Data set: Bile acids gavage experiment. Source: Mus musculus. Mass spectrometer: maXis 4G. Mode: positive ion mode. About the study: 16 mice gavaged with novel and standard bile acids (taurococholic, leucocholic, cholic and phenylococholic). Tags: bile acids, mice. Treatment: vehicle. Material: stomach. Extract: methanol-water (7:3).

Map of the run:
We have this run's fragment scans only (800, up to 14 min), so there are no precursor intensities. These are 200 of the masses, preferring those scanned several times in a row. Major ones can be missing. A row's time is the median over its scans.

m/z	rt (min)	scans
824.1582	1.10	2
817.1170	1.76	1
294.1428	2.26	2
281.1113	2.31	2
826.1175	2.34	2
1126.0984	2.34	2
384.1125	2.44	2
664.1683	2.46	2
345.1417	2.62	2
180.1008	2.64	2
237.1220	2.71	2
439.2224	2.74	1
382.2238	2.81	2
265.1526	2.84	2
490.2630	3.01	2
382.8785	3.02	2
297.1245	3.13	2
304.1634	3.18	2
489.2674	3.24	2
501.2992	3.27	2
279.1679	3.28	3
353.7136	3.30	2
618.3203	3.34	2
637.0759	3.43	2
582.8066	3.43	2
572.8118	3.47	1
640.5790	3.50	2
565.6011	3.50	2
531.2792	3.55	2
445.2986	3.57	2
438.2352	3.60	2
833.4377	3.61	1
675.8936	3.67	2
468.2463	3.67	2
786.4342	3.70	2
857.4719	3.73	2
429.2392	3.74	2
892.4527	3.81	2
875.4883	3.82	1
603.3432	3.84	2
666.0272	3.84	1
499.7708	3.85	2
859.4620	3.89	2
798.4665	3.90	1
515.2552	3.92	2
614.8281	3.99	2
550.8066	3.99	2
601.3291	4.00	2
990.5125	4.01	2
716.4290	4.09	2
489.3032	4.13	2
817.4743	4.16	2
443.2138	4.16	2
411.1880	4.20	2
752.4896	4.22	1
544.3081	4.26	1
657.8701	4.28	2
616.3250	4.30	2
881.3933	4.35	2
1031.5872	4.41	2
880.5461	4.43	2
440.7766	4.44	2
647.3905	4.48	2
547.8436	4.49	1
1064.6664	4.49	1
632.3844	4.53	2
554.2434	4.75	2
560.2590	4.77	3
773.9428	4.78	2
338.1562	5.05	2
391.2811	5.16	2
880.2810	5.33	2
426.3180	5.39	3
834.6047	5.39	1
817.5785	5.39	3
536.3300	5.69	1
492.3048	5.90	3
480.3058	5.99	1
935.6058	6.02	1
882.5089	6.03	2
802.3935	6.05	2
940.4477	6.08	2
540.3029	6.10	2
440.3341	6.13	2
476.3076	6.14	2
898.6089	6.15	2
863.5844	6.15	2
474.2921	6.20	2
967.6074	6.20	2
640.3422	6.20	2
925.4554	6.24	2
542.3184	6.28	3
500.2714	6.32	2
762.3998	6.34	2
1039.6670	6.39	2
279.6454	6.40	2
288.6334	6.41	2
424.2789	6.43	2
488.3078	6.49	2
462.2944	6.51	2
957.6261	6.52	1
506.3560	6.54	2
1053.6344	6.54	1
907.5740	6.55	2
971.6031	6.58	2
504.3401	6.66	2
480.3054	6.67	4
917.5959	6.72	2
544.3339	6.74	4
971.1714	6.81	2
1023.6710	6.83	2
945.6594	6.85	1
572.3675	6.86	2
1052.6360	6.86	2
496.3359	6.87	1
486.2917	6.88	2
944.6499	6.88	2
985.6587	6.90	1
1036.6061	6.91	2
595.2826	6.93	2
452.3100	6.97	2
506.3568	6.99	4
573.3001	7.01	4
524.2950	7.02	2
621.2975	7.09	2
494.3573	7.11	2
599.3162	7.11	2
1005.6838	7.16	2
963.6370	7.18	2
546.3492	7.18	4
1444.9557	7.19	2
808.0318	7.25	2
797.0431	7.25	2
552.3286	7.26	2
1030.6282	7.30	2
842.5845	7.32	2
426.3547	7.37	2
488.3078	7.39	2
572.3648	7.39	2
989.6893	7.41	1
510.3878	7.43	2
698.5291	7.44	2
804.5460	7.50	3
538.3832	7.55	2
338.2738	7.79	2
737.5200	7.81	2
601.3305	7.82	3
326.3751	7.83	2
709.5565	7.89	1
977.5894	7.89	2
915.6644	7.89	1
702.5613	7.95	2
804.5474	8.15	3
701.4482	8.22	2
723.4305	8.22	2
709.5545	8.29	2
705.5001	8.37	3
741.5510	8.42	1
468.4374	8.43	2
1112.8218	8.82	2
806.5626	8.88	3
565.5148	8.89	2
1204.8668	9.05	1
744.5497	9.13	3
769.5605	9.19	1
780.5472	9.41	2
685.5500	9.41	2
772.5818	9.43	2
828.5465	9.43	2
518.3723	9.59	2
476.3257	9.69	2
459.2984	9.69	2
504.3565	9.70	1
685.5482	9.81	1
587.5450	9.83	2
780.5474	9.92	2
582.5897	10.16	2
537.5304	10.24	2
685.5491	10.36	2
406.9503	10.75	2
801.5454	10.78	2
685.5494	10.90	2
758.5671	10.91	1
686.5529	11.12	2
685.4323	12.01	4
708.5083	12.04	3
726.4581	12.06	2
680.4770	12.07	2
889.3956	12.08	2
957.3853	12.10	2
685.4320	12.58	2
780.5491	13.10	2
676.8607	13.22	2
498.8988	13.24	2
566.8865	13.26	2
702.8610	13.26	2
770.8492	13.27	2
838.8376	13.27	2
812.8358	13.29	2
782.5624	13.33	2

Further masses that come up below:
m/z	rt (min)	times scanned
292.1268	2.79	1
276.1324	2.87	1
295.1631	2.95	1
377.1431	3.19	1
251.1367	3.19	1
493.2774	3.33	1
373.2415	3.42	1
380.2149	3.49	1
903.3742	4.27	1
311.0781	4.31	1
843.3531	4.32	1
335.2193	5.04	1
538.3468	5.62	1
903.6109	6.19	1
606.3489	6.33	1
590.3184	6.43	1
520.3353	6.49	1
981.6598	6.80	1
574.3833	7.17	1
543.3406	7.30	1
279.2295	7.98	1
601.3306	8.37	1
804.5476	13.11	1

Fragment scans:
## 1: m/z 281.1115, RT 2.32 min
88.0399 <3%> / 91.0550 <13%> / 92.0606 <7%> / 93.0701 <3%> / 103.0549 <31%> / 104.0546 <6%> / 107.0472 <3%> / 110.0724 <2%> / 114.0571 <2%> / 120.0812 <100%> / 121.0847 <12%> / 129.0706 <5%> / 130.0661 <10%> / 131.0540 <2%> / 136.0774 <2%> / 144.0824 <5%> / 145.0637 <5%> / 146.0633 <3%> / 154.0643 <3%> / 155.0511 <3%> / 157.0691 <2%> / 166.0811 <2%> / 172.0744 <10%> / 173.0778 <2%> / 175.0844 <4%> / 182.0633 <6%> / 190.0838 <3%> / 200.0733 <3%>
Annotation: Tentative: Asp-Phe (C13H16N2O5, [M+H]+), NC(CC(=O)O)C(O)=NC(Cc1ccccc1)C(=O)O, or a close isomer.
Peak assignments: 130.0661: C9H8N+ (loss of C4H9NO5); 129.0706: C10H9+ (loss of C3H8N2O5); 120.0812: C8H10N+ (loss of C5H7NO5); 103.0549: C8H7+ (loss of C5H10N2O5); 93.0701: C7H9+ (loss of C6H8N2O5); 91.0550: C7H7+ (loss of C6H10N2O5); 88.0399: C3H6NO2+ (loss of C10H11NO3)

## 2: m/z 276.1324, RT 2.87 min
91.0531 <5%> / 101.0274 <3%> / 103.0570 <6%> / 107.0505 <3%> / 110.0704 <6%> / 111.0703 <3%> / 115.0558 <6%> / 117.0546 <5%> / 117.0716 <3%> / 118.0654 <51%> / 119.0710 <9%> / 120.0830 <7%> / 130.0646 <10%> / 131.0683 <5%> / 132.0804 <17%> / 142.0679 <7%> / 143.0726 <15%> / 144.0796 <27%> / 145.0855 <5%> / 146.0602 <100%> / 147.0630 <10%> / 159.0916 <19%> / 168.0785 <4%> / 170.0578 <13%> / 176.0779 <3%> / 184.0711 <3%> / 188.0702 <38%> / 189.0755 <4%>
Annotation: Tentatively Alanyl-tryptophan, CC(N)C(=O)NC(Cc1c[nH]c2ccccc12)C(=O)O or a related isomer (C14H17N3O3, [M+H]+).
Peak assignments: 188.0702: C11H10NO2+ (loss of C3H8N2O); 159.0916: C10H11N2+ (loss of C4H7NO3); 146.0602: C9H8NO+ (loss of C5H10N2O2); 143.0726: C10H9N+•; 132.0804: C9H10N+ (loss of C5H8N2O3); 130.0646: C9H8N+ (loss of C5H10N2O3); 118.0654: C8H8N+ (loss of C6H10N2O3); 117.0546: C5H9O3+ (loss of C9H9N3)

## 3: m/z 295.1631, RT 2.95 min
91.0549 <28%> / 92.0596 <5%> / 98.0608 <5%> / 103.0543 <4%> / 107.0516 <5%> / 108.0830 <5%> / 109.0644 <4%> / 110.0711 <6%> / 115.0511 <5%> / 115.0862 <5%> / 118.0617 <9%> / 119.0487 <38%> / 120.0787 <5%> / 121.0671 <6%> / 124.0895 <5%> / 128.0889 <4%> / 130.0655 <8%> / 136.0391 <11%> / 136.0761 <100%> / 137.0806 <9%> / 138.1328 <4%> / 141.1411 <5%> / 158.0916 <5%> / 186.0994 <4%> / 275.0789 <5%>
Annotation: H-Tyr-Leu-OH, CC(C)CC(NC(=O)C(N)Cc1ccc(O)cc1)C(=O)O or a close isomer (C15H22N2O4, [M+H]+). Likely class: Carboxylic acids and derivatives.
Candidates for C15H22N2O4 [M+H]+, with the chance of each: H-Tyr-Leu-OH, CC(C)CC(NC(=O)C(N)Cc1ccc(O)cc1)C(=O)O: 39%; H-Tyr-Ile-OH, CCC(C)C(NC(=O)C(N)Cc1ccc(O)cc1)C(=O)O: 9%; other: 52%
Peak assignments: 136.0761: C8H10NO+ (loss of C7H13NO3); 136.0391: C7H6NO2+ (loss of C8H17NO2); 130.0655: C9H8N+ (loss of C6H15NO4); 119.0487: C8H7O+ (loss of C7H16N2O3); 115.0862: C5H11N2O+ (loss of C10H12O3); 115.0511: C4H7N2O2+ (loss of C11H16O2); 109.0644: C7H9O+ (loss of C8H14N2O3); 103.0543: C8H7+ (loss of C7H16N2O4); 98.0608: C5H8NO+ (loss of C10H15NO3); 91.0549: C7H7+

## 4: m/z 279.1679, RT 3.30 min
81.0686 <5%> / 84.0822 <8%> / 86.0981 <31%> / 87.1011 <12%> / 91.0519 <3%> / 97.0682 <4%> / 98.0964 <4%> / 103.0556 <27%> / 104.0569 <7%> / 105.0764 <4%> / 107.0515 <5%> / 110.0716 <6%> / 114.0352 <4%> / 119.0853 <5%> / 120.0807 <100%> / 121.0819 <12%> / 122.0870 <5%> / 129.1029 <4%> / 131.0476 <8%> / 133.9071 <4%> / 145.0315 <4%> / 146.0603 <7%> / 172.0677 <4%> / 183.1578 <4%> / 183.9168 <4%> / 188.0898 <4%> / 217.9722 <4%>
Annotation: Likely H-Leu-Phe-OH, CC(C)CC(N)C(=O)NC(Cc1ccccc1)C(=O)O or a close isomer (C15H22N2O3, [M+H]+). Likely class: Carboxylic acids and derivatives.
Candidates for C15H22N2O3 [M+H]+, with the chance of each: H-Leu-Phe-OH, CC(C)CC(N)C(=O)NC(Cc1ccccc1)C(=O)O: 17%; H-Ile-Phe, CCC(C)C(N)C(=O)NC(Cc1ccccc1)C(=O)O: 10%; other: 73%
Peak assignments: 146.0603: C9H8NO+ (loss of C6H15NO2); 120.0807: C8H10N+ (loss of C7H13NO3); 119.0853: C9H11+ (loss of C6H12N2O3); 103.0556: C8H7+ (loss of C7H16N2O3); 98.0964: C6H12N+ (loss of C9H11NO3)

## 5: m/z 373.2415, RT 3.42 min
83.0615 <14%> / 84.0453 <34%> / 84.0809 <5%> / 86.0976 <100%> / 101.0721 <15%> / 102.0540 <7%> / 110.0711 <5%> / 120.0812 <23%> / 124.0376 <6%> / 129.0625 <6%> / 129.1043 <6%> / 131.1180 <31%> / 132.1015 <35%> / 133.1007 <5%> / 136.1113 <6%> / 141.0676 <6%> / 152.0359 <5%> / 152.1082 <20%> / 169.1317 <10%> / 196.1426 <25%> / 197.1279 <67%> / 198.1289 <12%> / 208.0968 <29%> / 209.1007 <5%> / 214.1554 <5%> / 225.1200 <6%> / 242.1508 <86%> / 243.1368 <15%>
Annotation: Tentatively Gln-Leu-Ile, CCC(C)C(NC(=O)C(CC(C)C)NC(=O)C(N)CCC(N)=O)C(=O)O or a related isomer (C17H32N4O5, [M+H]+).
Peak assignments: 243.1368: C14H17N3O+•; 242.1508: C11H20N3O3+ (loss of C6H13NO2); 225.1200: C6H17N4O5+ (loss of C11H16); 214.1554: C10H20N3O2+ (loss of C7H13NO3); 197.1279: C10H17N2O2+ (loss of C7H16N2O3); 152.1082: C9H14NO+; 136.1113: C9H14N+; 133.1007: C10H13+; 132.1015: C6H14NO2+; 131.1180: C6H15N2O+; 120.0812: C8H10N+; 110.0711: C5H8N3+; 101.0721: C4H9N2O+; 86.0976: C5H12N+; 84.0809: C5H10N+; 84.0453: C4H6NO+; 83.0615: C4H7N2+

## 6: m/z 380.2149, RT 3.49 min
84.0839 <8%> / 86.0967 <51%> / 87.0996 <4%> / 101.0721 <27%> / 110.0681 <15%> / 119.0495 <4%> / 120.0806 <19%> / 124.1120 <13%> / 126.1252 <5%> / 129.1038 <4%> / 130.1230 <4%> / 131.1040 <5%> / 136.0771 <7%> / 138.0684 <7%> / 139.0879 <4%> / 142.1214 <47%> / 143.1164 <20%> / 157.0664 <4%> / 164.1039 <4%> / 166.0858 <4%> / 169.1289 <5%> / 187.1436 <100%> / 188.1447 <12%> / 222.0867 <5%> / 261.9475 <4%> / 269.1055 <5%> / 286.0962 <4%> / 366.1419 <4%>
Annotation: Tentatively Thr-Ile-Phe, CCC(C)C(NC(=O)C(N)C(C)O)C(=O)NC(Cc1ccccc1)C(=O)O or a related isomer (C19H29N3O5, [M+H]+).
Candidates for C19H29N3O5 [M+H]+, with the chance of each: Thr-Ile-Phe, CCC(C)C(NC(=O)C(N)C(C)O)C(=O)NC(Cc1ccccc1)C(=O)O: 8%; Ile-Thr-Phe, CCC(C)C(N)C(=O)NC(C(=O)NC(Cc1ccccc1)C(=O)O)C(C)O: 5%; Leu-Thr-Phe, CC(C)CC(N)C(=O)NC(C(=O)NC(Cc1ccccc1)C(=O)O)C(C)O: 4%; Thr-Leu-Phe, CC(C)CC(NC(=O)C(N)C(C)O)C(=O)NC(Cc1ccccc1)C(=O)O: 4%; other: 79%
Peak assignments: 222.0867: C10H12N3O3+ (loss of C9H18O2); 187.1436: C9H19N2O2+ (loss of C10H11NO3); 166.0858: C9H12NO2+; 164.1039: C5H14N3O3+; 136.0771: C8H10NO+; 124.1120: C8H14N+; 120.0806: C8H10N+; 119.0495: C8H7O+; 101.0721: C4H9N2O+; 86.0967: C5H12N+

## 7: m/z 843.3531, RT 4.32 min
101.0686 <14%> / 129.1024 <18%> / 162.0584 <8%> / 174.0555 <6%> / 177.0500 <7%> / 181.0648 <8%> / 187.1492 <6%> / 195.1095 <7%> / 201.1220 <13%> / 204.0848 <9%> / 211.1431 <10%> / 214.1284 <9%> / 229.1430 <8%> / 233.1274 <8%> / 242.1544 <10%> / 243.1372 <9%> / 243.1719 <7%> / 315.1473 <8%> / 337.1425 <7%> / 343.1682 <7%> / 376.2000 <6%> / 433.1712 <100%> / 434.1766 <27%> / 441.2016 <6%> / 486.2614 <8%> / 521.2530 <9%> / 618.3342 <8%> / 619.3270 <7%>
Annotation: Tentatively COc1cc(C=CC(=O)NCCCCNC(=O)C=Cc2ccc(O)cc2)ccc1O (C23H26N2O5, [2M+Na]+). Another ion of the same compound would help confirm this.
Peak assignments: 242.1544: C16H20NO+; 233.1274: C11H18N2NaO2+; 211.1431: C9H20N2NaO2+; 204.0848: C6H15NNaO5+; 201.1220: C7H18N2NaO3+; 195.1095: C5H15N4O4+; 187.1492: C14H19+; 181.0648: C13H9O+; 177.0500: C5H9N2O5+; 174.0555: C10H8NO2+; 129.1024: C6H13N2O+

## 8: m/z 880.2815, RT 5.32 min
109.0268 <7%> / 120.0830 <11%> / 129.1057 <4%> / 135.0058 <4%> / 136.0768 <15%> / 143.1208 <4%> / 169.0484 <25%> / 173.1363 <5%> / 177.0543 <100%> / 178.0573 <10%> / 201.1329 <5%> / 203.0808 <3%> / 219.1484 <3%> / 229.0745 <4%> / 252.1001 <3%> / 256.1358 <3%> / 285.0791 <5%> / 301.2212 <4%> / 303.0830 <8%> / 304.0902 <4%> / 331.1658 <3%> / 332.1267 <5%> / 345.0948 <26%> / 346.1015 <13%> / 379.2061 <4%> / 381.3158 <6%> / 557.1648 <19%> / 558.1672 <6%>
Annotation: COc1cc(C=CC(=O)OCC2OC(COC(C)=O)(OC3OC(COC(C)=O)C(OC(C)=O)C(O)C3OC(C)=O)C(OC(=O)C=Cc3ccc(O)c(OC)c3)C2O)ccc1O or a close isomer (C40H46O21, [M+NH4]+).
Candidates for C40H46O21 [M+NH4]+, with the chance of each: COc1cc(C=CC(=O)OCC2OC(COC(C)=O)(OC3OC(COC(C)=O)C(OC(C)=O)C(O)C3OC(C)=O)C(OC(=O)C=Cc3ccc(O)c(OC)c3)C2O)ccc1O: 40%; COc1cc(C=CC(=O)OCC2OC(COC(C)=O)(OC3OC(COC(C)=O)C(O)C(OC(C)=O)C3OC(C)=O)C(OC(=O)C=Cc3ccc(O)c(OC)c3)C2O)ccc1O: 23%; COc1cc(C=CC(=O)OCC2OC(COC(C)=O)(OC3OC(COC(C)=O)C(OC(C)=O)C(OC(C)=O)C3O)C(OC(=O)C=Cc3ccc(O)c(OC)c3)C2O)ccc1O: 17%; other: 20%
Peak assignments: 557.1648: C28H29O12+; 381.3158: C27H41O+; 346.1015: C25H14O2+•; 177.0543: C10H9O3+

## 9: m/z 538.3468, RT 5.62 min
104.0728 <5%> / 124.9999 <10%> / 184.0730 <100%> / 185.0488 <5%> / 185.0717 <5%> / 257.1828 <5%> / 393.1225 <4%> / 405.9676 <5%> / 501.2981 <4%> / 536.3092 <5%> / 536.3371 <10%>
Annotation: Likely the lipid LPC 18:1;O (C26H52NO8P, [M+H]+).
Peak assignments: 184.0730: C5H15NO4P+; 124.9999: C2H6O4P+

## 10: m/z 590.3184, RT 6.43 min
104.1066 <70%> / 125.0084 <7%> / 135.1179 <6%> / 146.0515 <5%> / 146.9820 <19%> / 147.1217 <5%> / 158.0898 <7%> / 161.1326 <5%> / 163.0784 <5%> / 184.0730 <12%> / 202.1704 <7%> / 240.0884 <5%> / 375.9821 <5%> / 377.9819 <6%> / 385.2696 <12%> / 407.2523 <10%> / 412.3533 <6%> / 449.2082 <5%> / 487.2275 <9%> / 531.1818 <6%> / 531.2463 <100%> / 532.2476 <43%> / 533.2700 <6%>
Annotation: A weak lead: LPC 22:6, C30H50NO7P, [M+Na]+.
Peak assignments: 531.2463: C27H41NaO7P+ (loss of C3H9N); 412.3533: C26H47NNaO+ (loss of C4H3O6P); 161.1326: C12H17+; 146.9820: C2H5NaO4P+; 135.1179: C10H15+; 104.1066: C5H14NO+

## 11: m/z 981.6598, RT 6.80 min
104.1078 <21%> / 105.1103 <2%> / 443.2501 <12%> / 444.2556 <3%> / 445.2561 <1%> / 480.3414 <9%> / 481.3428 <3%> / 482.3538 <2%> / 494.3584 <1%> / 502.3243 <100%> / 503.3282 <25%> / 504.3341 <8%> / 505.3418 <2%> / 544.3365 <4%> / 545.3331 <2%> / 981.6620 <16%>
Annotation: A weak lead: LPC O-16:1, C24H50NO6P, [2M+Na]+. Another ion of the same compound would help confirm this.
Peak assignments: 981.6620: C48H100N2NaO12P2+ precursor; 104.1078: C5H14NO+

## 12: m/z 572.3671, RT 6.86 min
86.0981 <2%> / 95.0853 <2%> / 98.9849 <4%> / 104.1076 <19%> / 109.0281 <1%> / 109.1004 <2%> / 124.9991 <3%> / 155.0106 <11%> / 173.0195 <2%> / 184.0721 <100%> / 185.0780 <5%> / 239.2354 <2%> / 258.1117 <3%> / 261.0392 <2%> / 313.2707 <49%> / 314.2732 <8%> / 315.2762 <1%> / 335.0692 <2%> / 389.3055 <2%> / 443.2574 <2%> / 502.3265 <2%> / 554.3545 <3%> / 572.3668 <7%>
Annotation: lysophosphatidylcholine; LPC 22:4; C30H54NO7P; [M+H]+.
Peak assignments: 572.3668: C30H55NO7P+ precursor; 155.0106: C3H8O5P+; 104.1076: C5H14NO+; 98.9849: H4O4P+

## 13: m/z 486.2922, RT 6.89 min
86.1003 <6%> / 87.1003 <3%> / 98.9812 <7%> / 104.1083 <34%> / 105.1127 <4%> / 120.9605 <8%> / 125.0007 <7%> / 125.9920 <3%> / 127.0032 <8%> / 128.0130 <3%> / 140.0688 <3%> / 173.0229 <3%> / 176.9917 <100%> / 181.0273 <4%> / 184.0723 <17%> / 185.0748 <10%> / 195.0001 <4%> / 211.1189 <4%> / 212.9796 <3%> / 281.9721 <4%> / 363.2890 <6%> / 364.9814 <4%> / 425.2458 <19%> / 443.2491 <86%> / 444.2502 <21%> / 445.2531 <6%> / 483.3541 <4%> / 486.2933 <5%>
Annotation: A weak lead: LPE O-18:2, C23H46NO6P, [M+Na]+. A better scan would help confirm this.
Peak assignments: 486.2933: C23H46NNaO6P+ precursor; 425.2458: C21H39NaO5P+ (loss of C2H7NO); 363.2890: C21H40NaO3+ (loss of C2H6NO3P); 176.9917: C3H7NaO5P+; 104.1083: C5H14NO+

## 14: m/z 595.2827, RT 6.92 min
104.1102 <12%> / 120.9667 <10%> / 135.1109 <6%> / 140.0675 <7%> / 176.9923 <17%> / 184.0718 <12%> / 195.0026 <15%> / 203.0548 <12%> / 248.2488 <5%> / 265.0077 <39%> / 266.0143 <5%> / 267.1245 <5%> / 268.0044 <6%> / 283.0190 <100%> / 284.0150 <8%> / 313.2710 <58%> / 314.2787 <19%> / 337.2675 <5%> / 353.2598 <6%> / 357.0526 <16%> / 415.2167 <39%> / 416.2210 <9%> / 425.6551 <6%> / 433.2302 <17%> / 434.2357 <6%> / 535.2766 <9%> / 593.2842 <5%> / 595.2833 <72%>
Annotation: Likely the lipid LPI 16:0 (C25H49O12P, [M+Na]+).
Peak assignments: 595.2833: C25H49NaO12P+ precursor; 283.0190: C6H13NaO9P+; 267.1245: C14H19O5+; 265.0077: C6H11NaO8P+; 203.0548: C8H11O6+; 195.0026: C3H9NaO6P+; 176.9923: C3H7NaO5P+

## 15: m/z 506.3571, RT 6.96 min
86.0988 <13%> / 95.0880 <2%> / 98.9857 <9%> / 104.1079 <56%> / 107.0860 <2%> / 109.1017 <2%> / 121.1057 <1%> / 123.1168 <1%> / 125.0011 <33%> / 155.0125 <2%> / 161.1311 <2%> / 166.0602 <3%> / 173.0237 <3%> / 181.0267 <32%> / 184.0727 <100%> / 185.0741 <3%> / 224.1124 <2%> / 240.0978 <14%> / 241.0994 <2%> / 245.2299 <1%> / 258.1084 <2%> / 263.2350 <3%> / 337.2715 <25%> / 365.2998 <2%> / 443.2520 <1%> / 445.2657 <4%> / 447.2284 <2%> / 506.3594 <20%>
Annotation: [M+H]+ of LPC O-18:2, C26H52NO6P.
Peak assignments: 506.3594: C26H53NO6P+ precursor; 184.0727: C5H15NO4P+; 181.0267: C5H10O5P+; 125.0011: C2H6O4P+; 104.1079: C5H14NO+

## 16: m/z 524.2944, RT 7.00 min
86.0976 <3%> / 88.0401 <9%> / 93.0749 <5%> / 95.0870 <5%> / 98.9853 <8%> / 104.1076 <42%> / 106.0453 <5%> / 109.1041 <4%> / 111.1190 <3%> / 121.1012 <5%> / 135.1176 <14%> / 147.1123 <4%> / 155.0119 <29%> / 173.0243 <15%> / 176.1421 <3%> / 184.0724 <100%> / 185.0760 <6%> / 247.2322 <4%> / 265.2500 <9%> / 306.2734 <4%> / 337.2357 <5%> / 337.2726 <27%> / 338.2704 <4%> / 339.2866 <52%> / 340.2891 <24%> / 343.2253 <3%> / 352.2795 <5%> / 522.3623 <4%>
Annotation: [M+H]+ of LPS 18:1, C24H46NO9P.
Peak assignments: 337.2726: C21H37O3+ (loss of C3H10NO6P); 155.0119: C3H8O5P+; 135.1176: C10H15+; 121.1012: C9H13+; 104.1076: C5H14NO+; 98.9853: H4O4P+; 88.0401: C3H6NO2+

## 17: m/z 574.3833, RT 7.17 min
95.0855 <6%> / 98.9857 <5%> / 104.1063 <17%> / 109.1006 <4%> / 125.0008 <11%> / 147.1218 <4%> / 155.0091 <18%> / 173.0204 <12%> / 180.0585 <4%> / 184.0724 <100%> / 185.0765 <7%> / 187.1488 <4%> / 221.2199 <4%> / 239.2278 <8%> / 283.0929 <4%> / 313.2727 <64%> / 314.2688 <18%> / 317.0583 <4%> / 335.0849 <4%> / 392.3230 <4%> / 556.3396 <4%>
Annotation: Level 3: LPC 22:3 | C30H56NO7P | [M+H]+.
Peak assignments: 314.2688: C18H36NO3+; 313.2727: C19H37O3+; 173.0204: C3H10O6P+; 125.0008: C2H6O4P+; 109.1006: C8H13+; 104.1063: C5H14NO+; 95.0855: C7H11+

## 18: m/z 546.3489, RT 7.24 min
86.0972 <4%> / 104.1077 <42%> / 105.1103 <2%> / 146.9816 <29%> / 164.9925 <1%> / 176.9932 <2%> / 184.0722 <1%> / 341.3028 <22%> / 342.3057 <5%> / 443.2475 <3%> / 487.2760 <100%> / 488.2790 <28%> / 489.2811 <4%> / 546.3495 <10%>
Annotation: LPC 18:0, C26H54NO7P, [M+Na]+ (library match).
Peak assignments: 546.3495: C26H54NNaO7P+ precursor; 146.9816: C2H5NaO4P+; 104.1077: C5H14NO+; 86.0972: C5H12N+

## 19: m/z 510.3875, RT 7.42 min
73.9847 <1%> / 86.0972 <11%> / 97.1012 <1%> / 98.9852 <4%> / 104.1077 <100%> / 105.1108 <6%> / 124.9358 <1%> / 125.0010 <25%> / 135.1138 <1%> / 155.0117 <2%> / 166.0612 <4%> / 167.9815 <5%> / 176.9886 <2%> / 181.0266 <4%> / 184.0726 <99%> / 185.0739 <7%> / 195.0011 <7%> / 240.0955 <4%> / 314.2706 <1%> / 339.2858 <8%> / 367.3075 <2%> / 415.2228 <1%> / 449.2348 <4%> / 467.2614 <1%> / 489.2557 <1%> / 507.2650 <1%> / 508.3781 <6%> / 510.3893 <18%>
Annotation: [M+H]+ of C26H56NO6P. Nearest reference: LPC O-18:0; the fit is partial.
Peak assignments: 510.3893: C26H57NO6P+ precursor; 184.0726: C5H15NO4P+; 181.0266: C5H10O5P+; 125.0010: C2H6O4P+; 104.1077: C5H14NO+

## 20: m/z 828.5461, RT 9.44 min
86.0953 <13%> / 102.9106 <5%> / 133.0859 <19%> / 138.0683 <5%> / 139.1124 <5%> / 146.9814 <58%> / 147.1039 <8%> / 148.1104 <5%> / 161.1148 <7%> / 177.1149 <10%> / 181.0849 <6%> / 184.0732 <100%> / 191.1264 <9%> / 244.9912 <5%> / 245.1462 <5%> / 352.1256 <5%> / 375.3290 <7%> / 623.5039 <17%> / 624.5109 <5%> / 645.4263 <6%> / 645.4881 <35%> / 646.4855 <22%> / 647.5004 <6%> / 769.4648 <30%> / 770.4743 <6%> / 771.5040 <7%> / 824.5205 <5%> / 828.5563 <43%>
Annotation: Likely the lipid PC 40:9 (C48H78NO8P, [M+H]+). A better scan would help confirm this.
Peak assignments: 828.5563: C48H79NO8P+ precursor; 770.4743: C44H69NO8P+ (loss of C4H10); 624.5109: C37H71NO4P+; 375.3290: C25H43O2+; 184.0732: C5H15NO4P+; 139.1124: C9H15O+

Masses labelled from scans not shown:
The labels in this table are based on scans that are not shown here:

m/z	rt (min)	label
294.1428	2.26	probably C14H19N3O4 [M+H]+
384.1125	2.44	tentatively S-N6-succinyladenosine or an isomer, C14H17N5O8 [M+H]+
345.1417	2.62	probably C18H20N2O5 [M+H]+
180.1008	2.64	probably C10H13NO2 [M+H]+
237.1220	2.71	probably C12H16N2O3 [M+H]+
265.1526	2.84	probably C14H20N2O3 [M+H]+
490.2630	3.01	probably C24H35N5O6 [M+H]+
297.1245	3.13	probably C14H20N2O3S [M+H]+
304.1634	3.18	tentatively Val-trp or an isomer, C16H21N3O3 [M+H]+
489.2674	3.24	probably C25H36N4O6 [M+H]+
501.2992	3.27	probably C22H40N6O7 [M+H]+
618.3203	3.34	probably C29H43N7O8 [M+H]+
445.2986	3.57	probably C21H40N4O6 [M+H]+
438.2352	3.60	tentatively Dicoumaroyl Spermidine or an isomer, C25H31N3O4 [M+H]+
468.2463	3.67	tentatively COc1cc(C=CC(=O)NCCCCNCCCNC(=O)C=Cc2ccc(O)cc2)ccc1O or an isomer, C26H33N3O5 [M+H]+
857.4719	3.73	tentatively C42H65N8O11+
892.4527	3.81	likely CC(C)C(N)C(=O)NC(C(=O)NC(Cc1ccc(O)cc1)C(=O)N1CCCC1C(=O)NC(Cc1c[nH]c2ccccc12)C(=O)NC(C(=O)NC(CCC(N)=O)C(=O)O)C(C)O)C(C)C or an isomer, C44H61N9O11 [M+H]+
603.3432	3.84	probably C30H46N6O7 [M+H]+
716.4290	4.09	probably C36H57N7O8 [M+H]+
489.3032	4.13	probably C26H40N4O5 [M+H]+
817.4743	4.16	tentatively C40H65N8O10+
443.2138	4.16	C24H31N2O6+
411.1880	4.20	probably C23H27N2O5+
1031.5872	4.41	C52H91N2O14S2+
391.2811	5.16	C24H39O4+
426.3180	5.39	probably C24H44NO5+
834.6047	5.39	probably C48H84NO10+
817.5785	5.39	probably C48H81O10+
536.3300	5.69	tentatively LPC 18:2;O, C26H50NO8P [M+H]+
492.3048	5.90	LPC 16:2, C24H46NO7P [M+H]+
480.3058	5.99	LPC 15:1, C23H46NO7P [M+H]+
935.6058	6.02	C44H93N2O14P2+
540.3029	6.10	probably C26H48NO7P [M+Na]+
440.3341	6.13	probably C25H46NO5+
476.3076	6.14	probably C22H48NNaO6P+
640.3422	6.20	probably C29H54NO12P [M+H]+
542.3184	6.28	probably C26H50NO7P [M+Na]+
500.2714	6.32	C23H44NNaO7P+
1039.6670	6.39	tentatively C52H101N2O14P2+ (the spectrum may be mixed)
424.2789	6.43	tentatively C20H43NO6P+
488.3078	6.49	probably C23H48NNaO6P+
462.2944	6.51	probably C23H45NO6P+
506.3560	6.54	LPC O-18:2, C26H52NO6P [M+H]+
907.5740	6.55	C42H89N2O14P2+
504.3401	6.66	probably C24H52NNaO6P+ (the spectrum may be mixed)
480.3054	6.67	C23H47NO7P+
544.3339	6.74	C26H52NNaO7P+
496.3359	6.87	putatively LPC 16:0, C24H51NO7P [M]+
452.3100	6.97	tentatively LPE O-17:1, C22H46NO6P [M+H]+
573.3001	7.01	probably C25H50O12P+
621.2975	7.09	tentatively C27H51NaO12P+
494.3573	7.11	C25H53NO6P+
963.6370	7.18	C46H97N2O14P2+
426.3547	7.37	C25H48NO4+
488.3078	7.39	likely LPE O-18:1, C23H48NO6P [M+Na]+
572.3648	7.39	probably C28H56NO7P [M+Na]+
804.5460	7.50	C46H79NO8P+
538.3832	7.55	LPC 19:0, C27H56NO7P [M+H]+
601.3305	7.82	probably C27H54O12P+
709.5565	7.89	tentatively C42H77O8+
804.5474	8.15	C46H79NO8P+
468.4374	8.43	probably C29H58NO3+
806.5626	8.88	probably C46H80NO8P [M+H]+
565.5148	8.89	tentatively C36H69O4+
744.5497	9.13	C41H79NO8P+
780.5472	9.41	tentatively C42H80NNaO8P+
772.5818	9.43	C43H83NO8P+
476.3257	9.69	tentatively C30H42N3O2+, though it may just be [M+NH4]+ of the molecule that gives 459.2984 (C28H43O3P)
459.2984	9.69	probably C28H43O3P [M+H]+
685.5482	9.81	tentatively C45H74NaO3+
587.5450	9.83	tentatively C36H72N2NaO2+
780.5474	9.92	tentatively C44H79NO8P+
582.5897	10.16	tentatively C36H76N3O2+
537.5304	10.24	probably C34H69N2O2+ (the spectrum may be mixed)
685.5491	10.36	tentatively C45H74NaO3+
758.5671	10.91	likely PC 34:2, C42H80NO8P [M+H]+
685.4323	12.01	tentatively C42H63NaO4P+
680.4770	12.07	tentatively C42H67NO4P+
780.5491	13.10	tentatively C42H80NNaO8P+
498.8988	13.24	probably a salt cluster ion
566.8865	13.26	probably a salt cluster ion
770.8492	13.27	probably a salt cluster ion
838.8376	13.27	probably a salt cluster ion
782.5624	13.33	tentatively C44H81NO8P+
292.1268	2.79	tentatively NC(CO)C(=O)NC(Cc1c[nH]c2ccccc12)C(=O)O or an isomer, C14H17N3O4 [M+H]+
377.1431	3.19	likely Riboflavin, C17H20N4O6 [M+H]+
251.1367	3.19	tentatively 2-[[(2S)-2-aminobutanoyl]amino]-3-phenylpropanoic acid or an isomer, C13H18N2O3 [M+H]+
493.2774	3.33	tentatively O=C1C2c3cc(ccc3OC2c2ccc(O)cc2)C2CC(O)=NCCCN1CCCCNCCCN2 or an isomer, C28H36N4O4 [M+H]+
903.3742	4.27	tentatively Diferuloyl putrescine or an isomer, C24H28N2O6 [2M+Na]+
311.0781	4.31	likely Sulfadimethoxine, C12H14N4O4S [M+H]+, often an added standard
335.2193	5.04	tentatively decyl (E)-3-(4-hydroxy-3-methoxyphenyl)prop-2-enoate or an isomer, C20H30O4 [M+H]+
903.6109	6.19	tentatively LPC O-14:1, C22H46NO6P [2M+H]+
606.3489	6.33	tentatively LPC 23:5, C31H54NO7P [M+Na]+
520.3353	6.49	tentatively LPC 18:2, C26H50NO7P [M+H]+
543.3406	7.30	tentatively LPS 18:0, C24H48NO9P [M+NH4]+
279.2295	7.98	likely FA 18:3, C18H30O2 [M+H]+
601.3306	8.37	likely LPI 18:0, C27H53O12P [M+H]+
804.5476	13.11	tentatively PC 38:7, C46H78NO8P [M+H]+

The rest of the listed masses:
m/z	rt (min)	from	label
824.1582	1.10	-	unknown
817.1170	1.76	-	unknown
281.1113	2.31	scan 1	tentatively Asp-Phe or an isomer, C13H16N2O5 [M+H]+
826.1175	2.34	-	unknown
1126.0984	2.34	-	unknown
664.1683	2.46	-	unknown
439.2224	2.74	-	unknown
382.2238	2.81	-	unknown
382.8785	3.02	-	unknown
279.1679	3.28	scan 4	likely H-Leu-Phe-OH or an isomer, C15H22N2O3 [M+H]+
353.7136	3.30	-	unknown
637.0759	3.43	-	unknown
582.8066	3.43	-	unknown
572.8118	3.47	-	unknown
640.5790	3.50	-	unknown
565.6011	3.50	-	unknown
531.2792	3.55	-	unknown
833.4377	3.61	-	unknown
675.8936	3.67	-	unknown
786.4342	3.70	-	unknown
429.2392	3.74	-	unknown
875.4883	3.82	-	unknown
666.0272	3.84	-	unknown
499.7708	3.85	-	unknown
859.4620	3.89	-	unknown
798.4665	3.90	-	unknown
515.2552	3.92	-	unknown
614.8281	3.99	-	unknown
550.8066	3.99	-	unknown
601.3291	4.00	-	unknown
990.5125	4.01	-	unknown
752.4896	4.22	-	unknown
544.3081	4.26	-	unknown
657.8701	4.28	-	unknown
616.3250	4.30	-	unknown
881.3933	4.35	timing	probably [2M+H]+ of the molecule that gives 903.3742 (tentatively Diferuloyl putrescine or an isomer)
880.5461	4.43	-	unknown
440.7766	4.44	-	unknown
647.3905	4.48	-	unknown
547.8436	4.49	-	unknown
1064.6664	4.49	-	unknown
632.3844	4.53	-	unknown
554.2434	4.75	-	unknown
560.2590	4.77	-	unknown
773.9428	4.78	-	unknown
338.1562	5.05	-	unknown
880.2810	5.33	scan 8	COc1cc(C=CC(=O)OCC2OC(COC(C)=O)(OC3OC(COC(C)=O)C(OC(C)=O)C(O)C3OC(C)=O)C(OC(=O)C=Cc3ccc(O)c(OC)c3)C2O)ccc1O or an isomer, C40H46O21 [M+NH4]+
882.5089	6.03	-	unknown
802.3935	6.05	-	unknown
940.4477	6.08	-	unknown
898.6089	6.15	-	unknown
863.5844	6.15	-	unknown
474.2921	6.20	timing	probably [M+Na]+ of the molecule that gives 903.6109 (tentatively LPC O-14:1)
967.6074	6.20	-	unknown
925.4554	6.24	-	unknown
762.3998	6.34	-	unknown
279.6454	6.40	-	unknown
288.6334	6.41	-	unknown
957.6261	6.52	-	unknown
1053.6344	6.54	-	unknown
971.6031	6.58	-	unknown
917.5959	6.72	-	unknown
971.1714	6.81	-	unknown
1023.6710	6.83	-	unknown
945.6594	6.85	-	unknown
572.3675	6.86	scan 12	LPC 22:4, C30H54NO7P [M+H]+
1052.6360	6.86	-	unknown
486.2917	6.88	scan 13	tentatively LPE O-18:2, C23H46NO6P [M+Na]+
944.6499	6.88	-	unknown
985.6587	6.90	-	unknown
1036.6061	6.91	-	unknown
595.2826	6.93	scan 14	likely LPI 16:0, C25H49O12P [M+Na]+
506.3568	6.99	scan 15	LPC O-18:2, C26H52NO6P [M+H]+
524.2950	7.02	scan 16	LPS 18:1, C24H46NO9P [M+H]+
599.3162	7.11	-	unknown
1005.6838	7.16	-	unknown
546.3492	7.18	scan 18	putatively LPC 18:0, C26H54NO7P [M+Na]+
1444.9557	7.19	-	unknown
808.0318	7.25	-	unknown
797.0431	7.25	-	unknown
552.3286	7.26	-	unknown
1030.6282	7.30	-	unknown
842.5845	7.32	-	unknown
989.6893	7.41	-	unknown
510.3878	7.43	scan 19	tentatively LPC O-18:0 or an isomer, C26H56NO6P [M+H]+
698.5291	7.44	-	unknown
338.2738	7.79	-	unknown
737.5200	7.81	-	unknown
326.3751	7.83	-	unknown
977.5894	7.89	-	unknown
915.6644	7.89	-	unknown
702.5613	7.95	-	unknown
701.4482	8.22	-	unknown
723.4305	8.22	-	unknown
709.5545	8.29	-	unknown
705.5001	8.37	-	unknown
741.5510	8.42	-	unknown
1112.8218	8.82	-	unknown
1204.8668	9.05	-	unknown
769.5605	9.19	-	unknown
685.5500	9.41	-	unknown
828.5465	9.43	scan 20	likely PC 40:9, C48H78NO8P [M+H]+
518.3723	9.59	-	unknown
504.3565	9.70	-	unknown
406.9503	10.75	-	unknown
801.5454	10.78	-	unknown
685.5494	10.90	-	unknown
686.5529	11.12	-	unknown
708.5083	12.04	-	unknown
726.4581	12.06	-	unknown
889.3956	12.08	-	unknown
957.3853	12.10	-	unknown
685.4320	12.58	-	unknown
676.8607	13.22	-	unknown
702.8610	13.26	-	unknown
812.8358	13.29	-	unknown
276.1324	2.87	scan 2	tentatively Alanyl-tryptophan or an isomer, C14H17N3O3 [M+H]+
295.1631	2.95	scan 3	H-Tyr-Leu-OH or an isomer, C15H22N2O4 [M+H]+
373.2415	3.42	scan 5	tentatively Gln-Leu-Ile or an isomer, C17H32N4O5 [M+H]+
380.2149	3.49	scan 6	tentatively Thr-Ile-Phe or an isomer, C19H29N3O5 [M+H]+
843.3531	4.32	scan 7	tentatively COc1cc(C=CC(=O)NCCCCNC(=O)C=Cc2ccc(O)cc2)ccc1O, C23H26N2O5 [2M+Na]+
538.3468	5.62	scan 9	likely LPC 18:1;O, C26H52NO8P [M+H]+
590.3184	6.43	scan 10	tentatively LPC 22:6, C30H50NO7P [M+Na]+
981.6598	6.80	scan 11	tentatively LPC O-16:1, C24H50NO6P [2M+Na]+
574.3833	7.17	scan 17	LPC 22:3, C30H56NO7P [M+H]+

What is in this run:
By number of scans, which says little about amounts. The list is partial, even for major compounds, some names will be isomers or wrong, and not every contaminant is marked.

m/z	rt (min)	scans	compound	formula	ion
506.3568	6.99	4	LPC O-18:2	C26H52NO6P	[M+H]+
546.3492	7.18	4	putatively LPC 18:0	C26H54NO7P	[M+Na]+
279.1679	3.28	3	likely H-Leu-Phe-OH or an isomer	C15H22N2O3	[M+H]+
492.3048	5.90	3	LPC 16:2	C24H46NO7P	[M+H]+
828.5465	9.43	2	likely PC 40:9	C48H78NO8P	[M+H]+
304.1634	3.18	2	tentatively Val-trp or an isomer	C16H21N3O3	[M+H]+
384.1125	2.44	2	tentatively S-N6-succinyladenosine or an isomer	C14H17N5O8	[M+H]+
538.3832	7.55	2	LPC 19:0	C27H56NO7P	[M+H]+
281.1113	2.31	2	tentatively Asp-Phe or an isomer	C13H16N2O5	[M+H]+
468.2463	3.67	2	tentatively COc1cc(C=CC(=O)NCCCCNCCCNC(=O)C=Cc2ccc(O)cc2)ccc1O or an isomer	C26H33N3O5	[M+H]+
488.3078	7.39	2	likely LPE O-18:1	C23H48NO6P	[M+Na]+
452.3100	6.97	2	tentatively LPE O-17:1	C22H46NO6P	[M+H]+
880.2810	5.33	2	COc1cc(C=CC(=O)OCC2OC(COC(C)=O)(OC3OC(COC(C)=O)C(OC(C)=O)C(O)C3OC(C)=O)C(OC(=O)C=Cc3ccc(O)c(OC)c3)C2O)ccc1O or an isomer	C40H46O21	[M+NH4]+
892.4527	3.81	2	likely CC(C)C(N)C(=O)NC(C(=O)NC(Cc1ccc(O)cc1)C(=O)N1CCCC1C(=O)NC(Cc1c[nH]c2ccccc12)C(=O)NC(C(=O)NC(CCC(N)=O)C(=O)O)C(C)O)C(C)C or an isomer	C44H61N9O11	[M+H]+
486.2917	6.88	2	tentatively LPE O-18:2	C23H46NO6P	[M+Na]+
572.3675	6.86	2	LPC 22:4	C30H54NO7P	[M+H]+
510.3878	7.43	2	tentatively LPC O-18:0 or an isomer	C26H56NO6P	[M+H]+
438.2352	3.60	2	tentatively Dicoumaroyl Spermidine or an isomer	C25H31N3O4	[M+H]+
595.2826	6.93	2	likely LPI 16:0	C25H49O12P	[M+Na]+
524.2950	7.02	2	LPS 18:1	C24H46NO9P	[M+H]+
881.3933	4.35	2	tentatively Diferuloyl putrescine or an isomer	C24H28N2O6	probably [2M+H]+
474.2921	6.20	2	tentatively LPC O-14:1	C22H46NO6P	probably [M+Na]+
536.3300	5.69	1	tentatively LPC 18:2;O	C26H50NO8P	[M+H]+
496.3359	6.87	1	putatively LPC 16:0	C24H51NO7P	[M]+
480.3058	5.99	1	LPC 15:1	C23H46NO7P	[M+H]+
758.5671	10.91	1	likely PC 34:2	C42H80NO8P	[M+H]+
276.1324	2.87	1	tentatively Alanyl-tryptophan or an isomer	C14H17N3O3	[M+H]+
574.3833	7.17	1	LPC 22:3	C30H56NO7P	[M+H]+
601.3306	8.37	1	likely LPI 18:0	C27H53O12P	[M+H]+
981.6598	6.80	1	tentatively LPC O-16:1	C24H50NO6P	[2M+Na]+
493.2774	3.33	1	tentatively O=C1C2c3cc(ccc3OC2c2ccc(O)cc2)C2CC(O)=NCCCN1CCCCNCCCN2 or an isomer	C28H36N4O4	[M+H]+
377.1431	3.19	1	likely Riboflavin	C17H20N4O6	[M+H]+
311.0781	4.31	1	likely Sulfadimethoxine, often an added standard	C12H14N4O4S	[M+H]+
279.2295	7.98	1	likely FA 18:3	C18H30O2	[M+H]+
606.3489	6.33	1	tentatively LPC 23:5	C31H54NO7P	[M+Na]+
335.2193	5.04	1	tentatively decyl (E)-3-(4-hydroxy-3-methoxyphenyl)prop-2-enoate or an isomer	C20H30O4	[M+H]+
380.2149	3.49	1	tentatively Thr-Ile-Phe or an isomer	C19H29N3O5	[M+H]+
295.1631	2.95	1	H-Tyr-Leu-OH or an isomer	C15H22N2O4	[M+H]+
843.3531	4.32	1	tentatively COc1cc(C=CC(=O)NCCCCNC(=O)C=Cc2ccc(O)cc2)ccc1O	C23H26N2O5	[2M+Na]+
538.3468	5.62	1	likely LPC 18:1;O	C26H52NO8P	[M+H]+
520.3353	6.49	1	tentatively LPC 18:2	C26H50NO7P	[M+H]+
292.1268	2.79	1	tentatively NC(CO)C(=O)NC(Cc1c[nH]c2ccccc12)C(=O)O or an isomer	C14H17N3O4	[M+H]+
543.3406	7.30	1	tentatively LPS 18:0	C24H48NO9P	[M+NH4]+
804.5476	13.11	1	tentatively PC 38:7	C46H78NO8P	[M+H]+
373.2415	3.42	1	tentatively Gln-Leu-Ile or an isomer	C17H32N4O5	[M+H]+
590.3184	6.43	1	tentatively LPC 22:6	C30H50NO7P	[M+Na]+
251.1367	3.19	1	tentatively 2-[[(2S)-2-aminobutanoyl]amino]-3-phenylpropanoic acid or an isomer	C13H18N2O3	[M+H]+